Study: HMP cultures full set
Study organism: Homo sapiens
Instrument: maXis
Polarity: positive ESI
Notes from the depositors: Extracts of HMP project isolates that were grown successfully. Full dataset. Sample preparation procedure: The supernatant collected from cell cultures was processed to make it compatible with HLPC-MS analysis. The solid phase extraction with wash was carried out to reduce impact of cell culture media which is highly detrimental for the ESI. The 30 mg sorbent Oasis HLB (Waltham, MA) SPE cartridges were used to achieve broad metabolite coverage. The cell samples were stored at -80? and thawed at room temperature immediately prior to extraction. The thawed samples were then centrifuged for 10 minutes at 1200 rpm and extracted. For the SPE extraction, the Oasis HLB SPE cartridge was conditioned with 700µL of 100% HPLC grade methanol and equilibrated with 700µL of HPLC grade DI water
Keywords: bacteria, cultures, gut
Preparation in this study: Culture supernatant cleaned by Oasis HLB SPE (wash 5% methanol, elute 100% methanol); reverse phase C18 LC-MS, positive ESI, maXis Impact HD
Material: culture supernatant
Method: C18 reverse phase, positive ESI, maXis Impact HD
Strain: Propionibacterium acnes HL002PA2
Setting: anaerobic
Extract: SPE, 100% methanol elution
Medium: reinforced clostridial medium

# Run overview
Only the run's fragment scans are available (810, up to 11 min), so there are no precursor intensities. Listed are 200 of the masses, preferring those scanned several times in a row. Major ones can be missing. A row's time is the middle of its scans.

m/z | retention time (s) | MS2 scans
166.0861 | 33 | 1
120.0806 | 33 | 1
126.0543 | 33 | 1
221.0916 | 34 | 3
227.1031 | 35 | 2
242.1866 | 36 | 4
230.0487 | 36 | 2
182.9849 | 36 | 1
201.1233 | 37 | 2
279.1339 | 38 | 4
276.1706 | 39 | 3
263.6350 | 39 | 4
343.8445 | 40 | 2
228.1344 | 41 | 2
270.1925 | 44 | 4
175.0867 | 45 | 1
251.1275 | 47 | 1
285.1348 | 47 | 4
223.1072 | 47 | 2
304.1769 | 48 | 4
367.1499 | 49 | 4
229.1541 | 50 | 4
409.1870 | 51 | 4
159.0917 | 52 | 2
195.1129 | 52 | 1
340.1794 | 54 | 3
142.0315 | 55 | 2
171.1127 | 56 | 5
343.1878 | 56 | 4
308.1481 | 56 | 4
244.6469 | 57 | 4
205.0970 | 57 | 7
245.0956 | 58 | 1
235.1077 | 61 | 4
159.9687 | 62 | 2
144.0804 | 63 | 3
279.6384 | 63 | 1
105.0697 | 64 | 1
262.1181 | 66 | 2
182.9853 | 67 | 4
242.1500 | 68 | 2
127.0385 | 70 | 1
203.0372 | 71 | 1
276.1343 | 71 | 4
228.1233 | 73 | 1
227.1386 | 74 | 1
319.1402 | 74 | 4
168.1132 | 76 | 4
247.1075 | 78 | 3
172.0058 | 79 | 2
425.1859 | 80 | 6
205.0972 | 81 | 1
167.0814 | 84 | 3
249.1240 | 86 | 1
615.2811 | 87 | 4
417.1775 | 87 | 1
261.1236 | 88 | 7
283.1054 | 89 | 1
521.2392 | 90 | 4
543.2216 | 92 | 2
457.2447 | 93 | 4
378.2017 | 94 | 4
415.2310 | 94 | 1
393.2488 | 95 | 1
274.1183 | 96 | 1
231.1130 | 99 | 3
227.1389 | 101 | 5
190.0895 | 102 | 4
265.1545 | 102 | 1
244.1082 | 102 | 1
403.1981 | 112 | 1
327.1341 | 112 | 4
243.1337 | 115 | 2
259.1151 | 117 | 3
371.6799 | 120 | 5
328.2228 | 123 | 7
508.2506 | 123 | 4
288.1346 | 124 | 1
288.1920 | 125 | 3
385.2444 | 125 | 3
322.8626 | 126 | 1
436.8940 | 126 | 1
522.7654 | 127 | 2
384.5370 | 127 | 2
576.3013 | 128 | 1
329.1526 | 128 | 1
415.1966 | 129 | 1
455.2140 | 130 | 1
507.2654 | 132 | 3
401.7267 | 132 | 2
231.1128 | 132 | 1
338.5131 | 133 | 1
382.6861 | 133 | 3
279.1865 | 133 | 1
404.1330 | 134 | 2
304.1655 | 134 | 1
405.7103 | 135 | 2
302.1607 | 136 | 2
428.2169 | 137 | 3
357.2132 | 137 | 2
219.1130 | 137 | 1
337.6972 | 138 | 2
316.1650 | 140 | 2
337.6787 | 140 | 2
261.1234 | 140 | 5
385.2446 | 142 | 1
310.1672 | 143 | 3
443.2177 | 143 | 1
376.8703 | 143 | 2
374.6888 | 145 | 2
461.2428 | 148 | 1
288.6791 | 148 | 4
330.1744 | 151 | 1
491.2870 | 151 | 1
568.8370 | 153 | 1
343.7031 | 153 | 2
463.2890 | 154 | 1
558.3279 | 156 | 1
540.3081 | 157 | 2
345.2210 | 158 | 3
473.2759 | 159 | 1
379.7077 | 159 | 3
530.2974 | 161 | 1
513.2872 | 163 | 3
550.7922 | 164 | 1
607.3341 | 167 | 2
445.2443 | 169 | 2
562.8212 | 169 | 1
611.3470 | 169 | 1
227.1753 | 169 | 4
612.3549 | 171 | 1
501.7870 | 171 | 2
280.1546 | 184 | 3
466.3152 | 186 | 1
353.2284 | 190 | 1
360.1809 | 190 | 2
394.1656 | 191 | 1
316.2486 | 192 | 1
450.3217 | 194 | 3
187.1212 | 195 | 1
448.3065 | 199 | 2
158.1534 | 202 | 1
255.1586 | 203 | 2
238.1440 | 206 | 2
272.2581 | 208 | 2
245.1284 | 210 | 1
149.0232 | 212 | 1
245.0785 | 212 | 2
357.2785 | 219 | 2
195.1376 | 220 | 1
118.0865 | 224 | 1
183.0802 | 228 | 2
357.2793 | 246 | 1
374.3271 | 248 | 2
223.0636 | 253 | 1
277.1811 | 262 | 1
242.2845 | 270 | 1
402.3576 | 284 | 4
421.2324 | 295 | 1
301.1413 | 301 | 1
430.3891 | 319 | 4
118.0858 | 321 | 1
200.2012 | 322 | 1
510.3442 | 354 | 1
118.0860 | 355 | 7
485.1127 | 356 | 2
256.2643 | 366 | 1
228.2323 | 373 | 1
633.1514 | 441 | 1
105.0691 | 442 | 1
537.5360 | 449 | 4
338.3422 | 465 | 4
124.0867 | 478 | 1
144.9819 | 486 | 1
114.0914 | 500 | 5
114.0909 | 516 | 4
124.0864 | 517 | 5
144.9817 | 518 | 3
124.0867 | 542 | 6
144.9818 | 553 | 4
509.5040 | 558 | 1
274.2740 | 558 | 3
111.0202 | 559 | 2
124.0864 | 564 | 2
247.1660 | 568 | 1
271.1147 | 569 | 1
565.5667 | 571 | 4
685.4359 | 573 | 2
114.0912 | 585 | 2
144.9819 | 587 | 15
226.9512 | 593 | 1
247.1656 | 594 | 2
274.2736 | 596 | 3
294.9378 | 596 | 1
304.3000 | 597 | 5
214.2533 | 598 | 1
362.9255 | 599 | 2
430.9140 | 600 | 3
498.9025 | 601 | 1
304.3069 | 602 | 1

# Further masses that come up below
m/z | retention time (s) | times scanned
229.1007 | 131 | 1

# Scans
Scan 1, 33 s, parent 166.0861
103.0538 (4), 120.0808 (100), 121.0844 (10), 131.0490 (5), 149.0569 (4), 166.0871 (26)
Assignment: Tentatively Phenylalanine, NC(Cc1ccccc1)C(=O)O or a related isomer (C9H11NO2, [M+H]+). Class: Carboxylic acids and derivatives.
Annotated peaks:
120.0808 C8H10N+ (loss of CH2O2)
131.0490 C9H7O+ (loss of H2O + NH3)
166.0871 C9H12NO2+ precursor
Chance of each structure for C9H11NO2 [M+H]+:
46% Phenylalanine, NC(Cc1ccccc1)C(=O)O
54% other

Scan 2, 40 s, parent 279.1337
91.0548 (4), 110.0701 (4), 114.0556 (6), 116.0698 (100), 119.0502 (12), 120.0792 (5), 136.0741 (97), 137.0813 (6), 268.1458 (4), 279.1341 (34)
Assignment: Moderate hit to tyrosyl-proline, NC(Cc1ccc(O)cc1)C(=O)N1CCCC1C(=O)O; C14H18N2O4 as [M+H]+. The formula is firmer than the structure. Belongs to Carboxylic acids and derivatives.
Annotated peaks:
91.0548 C7H7+
114.0556 C5H8NO2+
116.0698 C5H10NO2+
120.0792 C8H10N+
136.0741 C8H10NO+
137.0813 C5H13O4+
279.1341 C14H19N2O4+ precursor

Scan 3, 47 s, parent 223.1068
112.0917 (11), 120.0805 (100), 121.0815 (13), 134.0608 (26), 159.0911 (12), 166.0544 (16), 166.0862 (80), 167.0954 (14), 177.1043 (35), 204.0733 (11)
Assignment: Tentatively Glycyl-phenylalanine, NCC(=O)NC(Cc1ccccc1)C(=O)O or a related isomer (C11H14N2O3, [M+H]+). Class: Carboxylic acids and derivatives.
Annotated peaks:
120.0805 C8H10N+
134.0608 C8H8NO+ (loss of C3H7NO2)
159.0911 C10H11N2+ (loss of CH2O2 + H2O)
166.0862 C9H12NO2+ (loss of C2H3NO)

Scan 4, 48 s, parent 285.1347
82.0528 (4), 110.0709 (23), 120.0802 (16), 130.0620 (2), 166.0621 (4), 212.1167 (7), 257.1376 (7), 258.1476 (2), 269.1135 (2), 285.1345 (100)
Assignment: Tentatively CYCLO(-HIS-PHE), O=C1NC(Cc2cnc[nH]2)C(=O)NC1Cc1ccccc1 or a related isomer (C15H16N4O2, [M+H]+). Class: Carboxylic acids and derivatives.
Annotated peaks:
110.0709 C5H8N3+
120.0802 C8H10N+
212.1167 C13H14N3+ (loss of C2H3NO2)
257.1376 C14H17N4O+ (loss of CO)
285.1345 C15H17N4O2+ precursor

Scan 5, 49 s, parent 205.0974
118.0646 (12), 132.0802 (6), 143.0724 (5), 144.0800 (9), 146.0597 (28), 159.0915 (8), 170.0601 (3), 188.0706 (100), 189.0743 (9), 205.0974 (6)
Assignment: Tryptophan, C11H12N2O2, [M+H]+, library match (level 2). SMILES NC(Cc1c[nH]c2ccccc12)C(=O)O The isomer O=C(O)CNCc1c[nH]c2ccccc12 fits about as well. Class: Organoheterocyclic compounds / Indoles and derivatives.
Annotated peaks:
118.0646 C8H8N+ (loss of C3H5NO2)
132.0802 C9H10N+ (loss of C2H3NO2)
144.0800 C10H10N+ (loss of CH3NO2)
146.0597 C9H8NO+ (loss of C2H5NO)
159.0915 C10H11N2+ (loss of CH2O2)
170.0601 C11H8NO+ (loss of H2O + NH3)
188.0706 C11H10NO2+ (loss of NH3)
205.0974 C11H13N2O2+ precursor

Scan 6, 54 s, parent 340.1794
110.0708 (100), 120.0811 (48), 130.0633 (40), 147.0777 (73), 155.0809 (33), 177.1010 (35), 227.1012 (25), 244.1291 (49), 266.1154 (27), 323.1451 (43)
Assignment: Tentatively Alogliptin, Cn1c(=O)cc(N2CCCC(N)C2)n(Cc2ccccc2C#N)c1=O or a related isomer (C18H21N5O2, [M+H]+). A better scan would help confirm this.
Annotated peaks:
110.0708 C5H8N3+
120.0811 C8H10N+
147.0777 C8H9N3+•
155.0809 C7H11N2O2+
177.1010 C10H13N2O+
Chance of each structure for C18H21N5O2 [M+H]+:
38% Alogliptin, Cn1c(=O)cc(N2CCCC(N)C2)n(Cc2ccccc2C#N)c1=O
62% other

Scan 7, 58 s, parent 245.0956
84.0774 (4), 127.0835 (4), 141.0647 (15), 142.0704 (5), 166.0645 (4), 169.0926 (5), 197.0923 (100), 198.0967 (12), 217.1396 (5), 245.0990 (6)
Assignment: Tentatively CSCCC1NC(=O)C2CC(O)CN2C1=O or a related isomer (C10H16N2O3S, [M+H]+). Class: Carboxylic acids and derivatives.
Annotated peaks:
141.0647 C6H9N2O2+
197.0923 C9H13N2O3+ (loss of CH4S)

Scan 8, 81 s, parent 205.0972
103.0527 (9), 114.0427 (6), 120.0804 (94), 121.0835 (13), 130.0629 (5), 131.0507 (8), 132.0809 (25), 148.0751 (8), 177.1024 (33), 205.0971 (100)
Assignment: Tentatively O=C1CNC(=O)C(Cc2ccccc2)N1 or a related isomer (C11H12N2O2, [M+H]+). Class: Carboxylic acids and derivatives.
Annotated peaks:
103.0527 C8H7+
120.0804 C8H10N+ (loss of C3H3NO2)
132.0809 C9H10N+ (loss of C2H3NO2)
148.0751 C9H10NO+ (loss of C2H3NO)
177.1024 C10H13N2O+ (loss of CO)
205.0971 C11H13N2O2+ precursor

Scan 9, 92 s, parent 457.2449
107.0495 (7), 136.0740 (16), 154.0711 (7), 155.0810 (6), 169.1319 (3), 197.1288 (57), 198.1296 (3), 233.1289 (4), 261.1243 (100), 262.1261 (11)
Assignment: Tentatively Mabetailiamide, CC(C)C1NC(=O)C2CCCN2C(=O)C(Cc2ccc(O)cc2)NC(=O)C2CCCN2C1=O or a related isomer (C24H32N4O5, [M+H]+). Class: Carboxylic acids and derivatives.
Annotated peaks:
107.0495 C7H7O+
136.0740 C6H8N4+•
154.0711 C4H12NO5+
155.0810 C7H11N2O2+
197.1288 C10H17N2O2+
261.1243 C14H17N2O3+

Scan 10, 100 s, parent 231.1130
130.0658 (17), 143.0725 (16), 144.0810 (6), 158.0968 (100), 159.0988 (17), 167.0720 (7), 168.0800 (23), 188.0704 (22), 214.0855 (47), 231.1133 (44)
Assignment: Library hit: Tetrahydroharman-3-carboxylic acid; C13H14N2O2; [M+H]+; CC1NC(C(=O)O)Cc2c1[nH]c1ccccc21.
Annotated peaks:
130.0658 C9H8N+ indolylmethyl (quinolinium)
143.0725 C10H9N+•
144.0810 C10H10N+ (loss of C3H5NO2)
158.0968 C11H12N+ (loss of C2H3NO2)
168.0800 C12H10N+ (loss of CH5NO2)
188.0704 C11H10NO2+ (loss of C2H5N)
214.0855 C13H12NO2+ (loss of NH3)
231.1133 C13H15N2O2+ precursor

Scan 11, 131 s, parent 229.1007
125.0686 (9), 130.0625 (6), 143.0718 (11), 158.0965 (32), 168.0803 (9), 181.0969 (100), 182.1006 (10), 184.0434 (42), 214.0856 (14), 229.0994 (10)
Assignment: Tentatively cyclo(methionylpropyl), CSCCC1NC(=O)C2CCCN2C1=O or a related isomer (C10H16N2O2S, [M+H]+).
Annotated peaks:
143.0718 C10H9N+•
181.0969 C9H13N2O2+ (loss of CH4S)
184.0434 C8H10NO2S+ (loss of C2H7N)
229.0994 C10H17N2O2S+ precursor

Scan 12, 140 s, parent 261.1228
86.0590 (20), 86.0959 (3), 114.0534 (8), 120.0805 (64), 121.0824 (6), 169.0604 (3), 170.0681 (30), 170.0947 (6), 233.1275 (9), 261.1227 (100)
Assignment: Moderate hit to cyclo(Phe-4-Hyp), C1(Cc2ccccc2)NC(=O)C2CC(O)CN2C1=O; C14H16N2O3 as [M+H]+. The formula is firmer than the structure.
Annotated peaks:
114.0534 C5H8NO2+
120.0805 C8H10N+
170.0681 C7H10N2O3+•
233.1275 C13H17N2O2+ (loss of CO)
261.1227 C14H17N2O3+ precursor

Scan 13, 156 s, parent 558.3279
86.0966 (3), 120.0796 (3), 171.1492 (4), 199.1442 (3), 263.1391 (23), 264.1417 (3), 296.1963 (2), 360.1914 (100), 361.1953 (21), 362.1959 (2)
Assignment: Likely CC(C)C(N)C(=O)NC(C(=O)N1CCCC1C(=O)N1CCCC1C(=O)NC(Cc1ccccc1)C(=O)O)C(C)C or a close isomer (C29H43N5O6, [M+H]+). Class: Polypeptides.
Annotated peaks:
171.1492 C9H19N2O+
263.1391 C14H19N2O3+
360.1914 C19H26N3O4+

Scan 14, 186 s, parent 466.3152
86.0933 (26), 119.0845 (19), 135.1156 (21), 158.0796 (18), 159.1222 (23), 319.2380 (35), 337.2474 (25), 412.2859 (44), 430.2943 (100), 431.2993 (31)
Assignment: Likely glycohyocholic acid, CC(CCC(=O)NCC(=O)O)C1CCC2C3C(O)C(O)C4CC(O)CCC4(C)C3CCC12C or a close isomer (C26H43NO6, [M+H]+). Class: Steroids and steroid derivatives.
Annotated peaks:
119.0845 C9H11+
135.1156 C10H15+
158.0796 C7H12NO3+
412.2859 C26H38NO3+ (loss of 3 H2O)
430.2943 C26H40NO4+ (loss of 2 H2O)
Chance of each structure for C26H43NO6 [M+H]+:
32% glycohyocholic acid, CC(CCC(=O)NCC(=O)O)C1CCC2C3C(O)C(O)C4CC(O)CCC4(C)C3CCC12C
6% CC(CCC(=O)NCC(=O)O)C1CCC2C3(O)CCC4CC(O)CCC4(C)C3CC(O)C12C
4% CC(CCC(=O)NCC(=O)O)C1CCC2C3CC(O)C4(O)CC(O)CCC4(C)C3CCC12C
4% glycocholic acid, CC(CCC(=O)NCC(=O)O)C1CCC2C3C(O)CC4CC(O)CCC4(C)C3CC(O)C12C
54% other

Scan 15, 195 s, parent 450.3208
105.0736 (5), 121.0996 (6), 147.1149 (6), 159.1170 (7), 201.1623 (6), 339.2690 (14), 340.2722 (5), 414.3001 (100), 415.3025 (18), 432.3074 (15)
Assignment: C26H43NO5, [M+H]+: Glycoursodeoxycholic acid or an isomer (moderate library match). CC(CCC(=O)NCC(=O)O)C1CCC2C3C(O)CC4CC(O)CCC4(C)C3CCC12C The isomer glycodeoxycholic acid (CC(CCC(=O)NCC(=O)O)C1CCC2C3CCC4CC(O)CCC4(C)C3CC(O)C12C) fits about as well. Compound class: Lipids and lipid-like molecules > Steroids and steroid derivatives.
Annotated peaks:
121.0996 C9H13+
201.1623 C15H21+
339.2690 C24H35O+
414.3001 C26H40NO3+ (loss of 2 H2O)
432.3074 C26H42NO4+ (loss of H2O)

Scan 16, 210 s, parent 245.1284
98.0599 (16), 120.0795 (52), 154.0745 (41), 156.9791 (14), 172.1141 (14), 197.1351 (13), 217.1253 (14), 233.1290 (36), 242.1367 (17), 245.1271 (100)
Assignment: Tentatively cyclo(L-Phe-D-Pro), O=C1NC(Cc2ccccc2)C(=O)N2CCCC12 or a related isomer (C14H16N2O2, [M+H]+).

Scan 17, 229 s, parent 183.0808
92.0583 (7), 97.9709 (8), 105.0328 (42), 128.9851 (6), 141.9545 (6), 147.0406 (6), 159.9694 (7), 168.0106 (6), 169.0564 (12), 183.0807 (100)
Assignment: Tentatively Benzophenone, O=C(c1ccccc1)c1ccccc1 (C13H10O, [M+H]+).

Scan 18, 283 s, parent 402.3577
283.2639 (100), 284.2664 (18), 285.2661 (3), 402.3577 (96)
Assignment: Likely 2-hexadecanoyloxyethyl-bis(2-hydroxyethyl)-methylazanium, CCCCCCCCCCCCCCCC(=O)OCC[N+](C)(CCO)CCO or a close isomer (C23H48NO4, [M]+).
Annotated peaks:
283.2639 C18H35O2+
402.3577 C23H48NO4+ precursor

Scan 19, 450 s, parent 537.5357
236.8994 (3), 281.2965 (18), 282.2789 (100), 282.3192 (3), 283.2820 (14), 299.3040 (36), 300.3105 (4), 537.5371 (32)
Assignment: Tentatively N-[2-(hexadecanoylamino)ethyl]hexadecanamide, CCCCCCCCCCCCCCCC(=O)NCCNC(=O)CCCCCCCCCCCCCCC or a related isomer (C34H68N2O2, [M+H]+). Class: Fatty Acyls.
Annotated peaks:
281.2965 C18H37N2+
282.2789 C18H36NO+
299.3040 C18H39N2O+
537.5371 C34H69N2O2+ precursor

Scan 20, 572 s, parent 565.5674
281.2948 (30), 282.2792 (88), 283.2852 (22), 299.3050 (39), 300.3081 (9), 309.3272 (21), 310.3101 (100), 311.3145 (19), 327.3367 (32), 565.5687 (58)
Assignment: Likely N-[2-(hexadecanoylamino)ethyl]octadecanamide, CCCCCCCCCCCCCCCCCC(=O)NCCNC(=O)CCCCCCCCCCCCCCC or a close isomer (C36H72N2O2, [M+H]+). Class: Fatty Acyls.
Annotated peaks:
281.2948 C18H37N2+
282.2792 C18H36NO+
299.3050 C18H39N2O+
309.3272 C20H41N2+
310.3101 C20H40NO+
327.3367 C20H43N2O+
565.5687 C36H73N2O2+ precursor

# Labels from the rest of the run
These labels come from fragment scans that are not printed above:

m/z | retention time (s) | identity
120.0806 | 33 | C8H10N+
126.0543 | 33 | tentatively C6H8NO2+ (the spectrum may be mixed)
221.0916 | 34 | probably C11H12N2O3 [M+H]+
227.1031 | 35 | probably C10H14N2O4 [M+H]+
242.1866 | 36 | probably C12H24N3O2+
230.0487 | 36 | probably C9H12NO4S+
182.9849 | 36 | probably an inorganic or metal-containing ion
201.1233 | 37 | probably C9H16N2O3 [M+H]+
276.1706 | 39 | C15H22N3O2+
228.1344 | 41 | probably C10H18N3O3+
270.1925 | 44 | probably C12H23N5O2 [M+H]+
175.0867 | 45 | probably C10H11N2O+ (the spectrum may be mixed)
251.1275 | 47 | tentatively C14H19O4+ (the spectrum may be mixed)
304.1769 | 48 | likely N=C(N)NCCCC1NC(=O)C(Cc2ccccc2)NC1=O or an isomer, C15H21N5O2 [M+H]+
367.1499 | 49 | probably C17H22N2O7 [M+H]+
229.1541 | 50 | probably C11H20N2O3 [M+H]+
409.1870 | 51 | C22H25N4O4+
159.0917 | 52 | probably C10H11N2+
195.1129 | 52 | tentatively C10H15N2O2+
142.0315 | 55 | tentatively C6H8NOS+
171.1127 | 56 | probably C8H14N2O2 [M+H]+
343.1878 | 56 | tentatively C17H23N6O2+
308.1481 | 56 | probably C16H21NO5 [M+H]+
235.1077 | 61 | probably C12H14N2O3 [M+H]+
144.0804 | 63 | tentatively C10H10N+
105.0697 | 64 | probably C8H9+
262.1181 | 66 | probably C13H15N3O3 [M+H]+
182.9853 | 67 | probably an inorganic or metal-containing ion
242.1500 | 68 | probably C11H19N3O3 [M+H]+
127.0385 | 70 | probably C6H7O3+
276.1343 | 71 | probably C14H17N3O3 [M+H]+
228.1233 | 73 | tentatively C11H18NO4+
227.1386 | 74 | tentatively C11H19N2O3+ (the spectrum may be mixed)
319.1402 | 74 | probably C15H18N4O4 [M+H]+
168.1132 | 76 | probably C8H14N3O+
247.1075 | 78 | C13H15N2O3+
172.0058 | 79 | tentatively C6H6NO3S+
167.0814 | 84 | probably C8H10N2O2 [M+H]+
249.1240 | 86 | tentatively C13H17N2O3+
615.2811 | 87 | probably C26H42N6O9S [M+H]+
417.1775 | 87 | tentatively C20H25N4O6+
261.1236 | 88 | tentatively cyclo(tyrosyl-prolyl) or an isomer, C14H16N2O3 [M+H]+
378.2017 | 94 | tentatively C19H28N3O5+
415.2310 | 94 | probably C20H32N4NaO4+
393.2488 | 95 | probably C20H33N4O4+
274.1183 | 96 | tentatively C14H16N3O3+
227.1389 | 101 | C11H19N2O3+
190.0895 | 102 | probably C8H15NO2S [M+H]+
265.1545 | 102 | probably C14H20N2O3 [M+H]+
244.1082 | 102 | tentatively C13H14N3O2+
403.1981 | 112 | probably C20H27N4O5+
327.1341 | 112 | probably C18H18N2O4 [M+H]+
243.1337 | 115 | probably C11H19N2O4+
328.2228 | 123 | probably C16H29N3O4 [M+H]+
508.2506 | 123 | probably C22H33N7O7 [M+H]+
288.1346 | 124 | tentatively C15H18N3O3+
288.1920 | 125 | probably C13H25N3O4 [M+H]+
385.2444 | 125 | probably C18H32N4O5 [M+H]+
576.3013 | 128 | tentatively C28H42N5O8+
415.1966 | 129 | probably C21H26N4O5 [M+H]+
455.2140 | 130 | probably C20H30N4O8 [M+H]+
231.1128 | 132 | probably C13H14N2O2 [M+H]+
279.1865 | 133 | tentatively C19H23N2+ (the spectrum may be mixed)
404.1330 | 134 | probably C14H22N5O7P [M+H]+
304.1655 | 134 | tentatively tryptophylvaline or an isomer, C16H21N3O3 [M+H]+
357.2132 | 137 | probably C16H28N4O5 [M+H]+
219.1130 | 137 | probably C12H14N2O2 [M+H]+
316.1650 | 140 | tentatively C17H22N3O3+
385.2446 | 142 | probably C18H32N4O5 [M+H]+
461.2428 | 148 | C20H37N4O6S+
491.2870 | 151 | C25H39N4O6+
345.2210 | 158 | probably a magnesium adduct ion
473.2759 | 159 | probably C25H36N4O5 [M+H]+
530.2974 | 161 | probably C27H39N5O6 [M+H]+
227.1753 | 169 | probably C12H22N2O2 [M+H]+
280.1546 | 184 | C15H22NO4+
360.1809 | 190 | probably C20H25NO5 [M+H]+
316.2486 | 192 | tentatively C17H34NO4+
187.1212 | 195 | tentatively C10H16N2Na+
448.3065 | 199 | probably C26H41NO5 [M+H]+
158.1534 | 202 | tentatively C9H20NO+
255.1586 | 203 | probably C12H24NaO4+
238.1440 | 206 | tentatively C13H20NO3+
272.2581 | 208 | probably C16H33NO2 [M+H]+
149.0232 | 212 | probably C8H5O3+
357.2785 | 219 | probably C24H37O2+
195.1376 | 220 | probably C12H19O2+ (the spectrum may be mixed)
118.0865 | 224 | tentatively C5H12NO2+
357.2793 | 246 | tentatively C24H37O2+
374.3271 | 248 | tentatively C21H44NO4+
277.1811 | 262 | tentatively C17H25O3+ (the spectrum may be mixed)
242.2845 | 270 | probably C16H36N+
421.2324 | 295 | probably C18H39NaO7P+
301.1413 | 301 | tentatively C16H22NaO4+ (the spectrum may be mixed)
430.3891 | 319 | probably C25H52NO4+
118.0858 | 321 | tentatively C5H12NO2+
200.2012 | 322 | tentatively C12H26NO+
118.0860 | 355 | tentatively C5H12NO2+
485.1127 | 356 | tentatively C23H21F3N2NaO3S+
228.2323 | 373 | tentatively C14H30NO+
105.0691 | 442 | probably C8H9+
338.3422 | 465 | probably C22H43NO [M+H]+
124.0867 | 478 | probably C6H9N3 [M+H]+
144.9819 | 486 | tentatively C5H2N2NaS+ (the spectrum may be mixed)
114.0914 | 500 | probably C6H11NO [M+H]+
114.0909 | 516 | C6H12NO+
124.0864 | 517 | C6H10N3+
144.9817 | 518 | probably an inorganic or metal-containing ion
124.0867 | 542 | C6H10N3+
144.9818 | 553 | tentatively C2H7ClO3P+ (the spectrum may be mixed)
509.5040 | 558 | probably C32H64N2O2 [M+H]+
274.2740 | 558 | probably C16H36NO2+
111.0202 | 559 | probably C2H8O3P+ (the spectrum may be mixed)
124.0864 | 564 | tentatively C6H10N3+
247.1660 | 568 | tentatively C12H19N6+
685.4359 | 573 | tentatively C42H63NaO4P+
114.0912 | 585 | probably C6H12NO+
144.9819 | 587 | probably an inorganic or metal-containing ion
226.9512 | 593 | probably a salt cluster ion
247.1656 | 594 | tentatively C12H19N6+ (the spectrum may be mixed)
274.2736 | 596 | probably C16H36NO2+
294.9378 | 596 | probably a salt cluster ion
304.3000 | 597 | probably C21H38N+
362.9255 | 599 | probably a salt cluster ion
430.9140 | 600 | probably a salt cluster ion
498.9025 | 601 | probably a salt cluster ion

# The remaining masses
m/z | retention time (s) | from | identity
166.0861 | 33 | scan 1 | tentatively Phenylalanine or an isomer, C9H11NO2 [M+H]+
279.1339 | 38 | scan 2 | tentatively tyrosyl-proline or an isomer, C14H18N2O4 [M+H]+
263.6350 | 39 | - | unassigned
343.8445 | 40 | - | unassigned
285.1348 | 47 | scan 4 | tentatively CYCLO(-HIS-PHE) or an isomer, C15H16N4O2 [M+H]+
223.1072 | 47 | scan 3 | tentatively Glycyl-phenylalanine or an isomer, C11H14N2O3 [M+H]+
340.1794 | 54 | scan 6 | tentatively Alogliptin or an isomer, C18H21N5O2 [M+H]+
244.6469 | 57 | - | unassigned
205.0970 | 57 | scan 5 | putatively Tryptophan or an isomer, C11H12N2O2 [M+H]+
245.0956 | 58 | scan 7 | tentatively CSCCC1NC(=O)C2CC(O)CN2C1=O or an isomer, C10H16N2O3S [M+H]+
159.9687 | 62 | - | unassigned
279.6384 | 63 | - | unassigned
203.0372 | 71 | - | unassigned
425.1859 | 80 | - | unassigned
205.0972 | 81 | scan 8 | tentatively O=C1CNC(=O)C(Cc2ccccc2)N1 or an isomer, C11H12N2O2 [M+H]+
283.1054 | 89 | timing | probably [M+Na]+ of the molecule that gives 261.1236 (tentatively cyclo(tyrosyl-prolyl) or an isomer)
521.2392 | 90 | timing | probably [2M+H]+ of the molecule that gives 261.1236 (tentatively cyclo(tyrosyl-prolyl) or an isomer)
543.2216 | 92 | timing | probably [2M+Na]+ of the molecule that gives 261.1236 (tentatively cyclo(tyrosyl-prolyl) or an isomer)
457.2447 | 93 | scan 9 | tentatively Mabetailiamide or an isomer, C24H32N4O5 [M+H]+
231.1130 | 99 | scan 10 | putatively Tetrahydroharman-3-carboxylic acid, C13H14N2O2 [M+H]+
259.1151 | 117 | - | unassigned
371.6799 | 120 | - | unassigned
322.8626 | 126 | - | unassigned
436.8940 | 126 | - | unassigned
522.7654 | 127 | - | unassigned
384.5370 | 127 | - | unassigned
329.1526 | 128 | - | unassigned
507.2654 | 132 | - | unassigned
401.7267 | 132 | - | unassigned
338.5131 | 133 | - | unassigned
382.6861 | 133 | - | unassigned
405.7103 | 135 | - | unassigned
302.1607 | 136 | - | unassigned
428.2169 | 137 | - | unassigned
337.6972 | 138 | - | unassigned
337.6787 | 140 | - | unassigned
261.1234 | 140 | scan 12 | tentatively cyclo(Phe-4-Hyp) or an isomer, C14H16N2O3 [M+H]+
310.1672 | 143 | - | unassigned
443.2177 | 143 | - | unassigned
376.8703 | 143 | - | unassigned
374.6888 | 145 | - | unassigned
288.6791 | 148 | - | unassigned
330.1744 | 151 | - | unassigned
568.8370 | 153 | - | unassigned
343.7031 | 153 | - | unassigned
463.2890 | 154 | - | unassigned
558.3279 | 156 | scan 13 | likely CC(C)C(N)C(=O)NC(C(=O)N1CCCC1C(=O)N1CCCC1C(=O)NC(Cc1ccccc1)C(=O)O)C(C)C or an isomer, C29H43N5O6 [M+H]+
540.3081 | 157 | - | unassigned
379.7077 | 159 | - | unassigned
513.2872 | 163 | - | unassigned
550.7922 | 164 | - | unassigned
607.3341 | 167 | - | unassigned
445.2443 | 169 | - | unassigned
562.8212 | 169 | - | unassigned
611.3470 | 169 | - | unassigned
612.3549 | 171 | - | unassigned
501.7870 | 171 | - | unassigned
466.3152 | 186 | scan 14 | likely glycohyocholic acid or an isomer, C26H43NO6 [M+H]+
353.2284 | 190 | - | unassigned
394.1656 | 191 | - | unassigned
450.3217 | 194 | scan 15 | tentatively Glycoursodeoxycholic acid or an isomer, C26H43NO5 [M+H]+
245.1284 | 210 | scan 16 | tentatively cyclo(L-Phe-D-Pro) or an isomer, C14H16N2O2 [M+H]+
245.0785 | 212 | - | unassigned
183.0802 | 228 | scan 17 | tentatively Benzophenone, C13H10O [M+H]+, usually a lab contaminant
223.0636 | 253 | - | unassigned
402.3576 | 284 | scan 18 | likely 2-hexadecanoyloxyethyl-bis(2-hydroxyethyl)-methylazanium or an isomer, C23H48NO4 [M]+, usually a lab contaminant
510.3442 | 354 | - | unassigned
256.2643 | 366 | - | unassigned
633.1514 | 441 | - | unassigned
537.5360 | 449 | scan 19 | tentatively N-[2-(hexadecanoylamino)ethyl]hexadecanamide or an isomer, C34H68N2O2 [M+H]+, usually a lab contaminant
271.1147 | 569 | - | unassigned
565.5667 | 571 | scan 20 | likely N-[2-(hexadecanoylamino)ethyl]octadecanamide or an isomer, C36H72N2O2 [M+H]+, usually a lab contaminant
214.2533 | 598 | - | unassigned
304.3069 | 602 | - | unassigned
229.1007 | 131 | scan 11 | tentatively cyclo(methionylpropyl) or an isomer, C10H16N2O2S [M+H]+

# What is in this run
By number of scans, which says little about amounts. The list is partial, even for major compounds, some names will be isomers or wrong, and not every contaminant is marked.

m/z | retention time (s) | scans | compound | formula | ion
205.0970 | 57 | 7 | putatively Tryptophan or an isomer | C11H12N2O2 | [M+H]+
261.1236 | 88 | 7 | tentatively cyclo(tyrosyl-prolyl) or an isomer | C14H16N2O3 | [M+H]+
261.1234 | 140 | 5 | tentatively cyclo(Phe-4-Hyp) or an isomer | C14H16N2O3 | [M+H]+
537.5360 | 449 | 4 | tentatively N-[2-(hexadecanoylamino)ethyl]hexadecanamide or an isomer, usually a lab contaminant | C34H68N2O2 | [M+H]+
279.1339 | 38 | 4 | tentatively tyrosyl-proline or an isomer | C14H18N2O4 | [M+H]+
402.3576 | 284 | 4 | likely 2-hexadecanoyloxyethyl-bis(2-hydroxyethyl)-methylazanium or an isomer, usually a lab contaminant | C23H48NO4 | [M]+
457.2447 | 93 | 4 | tentatively Mabetailiamide or an isomer | C24H32N4O5 | [M+H]+
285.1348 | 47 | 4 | tentatively CYCLO(-HIS-PHE) or an isomer | C15H16N4O2 | [M+H]+
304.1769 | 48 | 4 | likely N=C(N)NCCCC1NC(=O)C(Cc2ccccc2)NC1=O or an isomer | C15H21N5O2 | [M+H]+
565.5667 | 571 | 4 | likely N-[2-(hexadecanoylamino)ethyl]octadecanamide or an isomer, usually a lab contaminant | C36H72N2O2 | [M+H]+
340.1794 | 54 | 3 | tentatively Alogliptin or an isomer | C18H21N5O2 | [M+H]+
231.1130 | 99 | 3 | putatively Tetrahydroharman-3-carboxylic acid | C13H14N2O2 | [M+H]+
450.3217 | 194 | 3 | tentatively Glycoursodeoxycholic acid or an isomer | C26H43NO5 | [M+H]+
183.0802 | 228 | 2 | tentatively Benzophenone, usually a lab contaminant | C13H10O | [M+H]+
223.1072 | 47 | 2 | tentatively Glycyl-phenylalanine or an isomer | C11H14N2O3 | [M+H]+
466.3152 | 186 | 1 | likely glycohyocholic acid or an isomer | C26H43NO6 | [M+H]+
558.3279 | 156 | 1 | likely CC(C)C(N)C(=O)NC(C(=O)N1CCCC1C(=O)N1CCCC1C(=O)NC(Cc1ccccc1)C(=O)O)C(C)C or an isomer | C29H43N5O6 | [M+H]+
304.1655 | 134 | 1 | tentatively tryptophylvaline or an isomer | C16H21N3O3 | [M+H]+
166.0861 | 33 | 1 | tentatively Phenylalanine or an isomer | C9H11NO2 | [M+H]+
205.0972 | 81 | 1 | tentatively O=C1CNC(=O)C(Cc2ccccc2)N1 or an isomer | C11H12N2O2 | [M+H]+
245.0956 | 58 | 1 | tentatively CSCCC1NC(=O)C2CC(O)CN2C1=O or an isomer | C10H16N2O3S | [M+H]+
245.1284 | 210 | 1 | tentatively cyclo(L-Phe-D-Pro) or an isomer | C14H16N2O2 | [M+H]+
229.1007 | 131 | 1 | tentatively cyclo(methionylpropyl) or an isomer | C10H16N2O2S | [M+H]+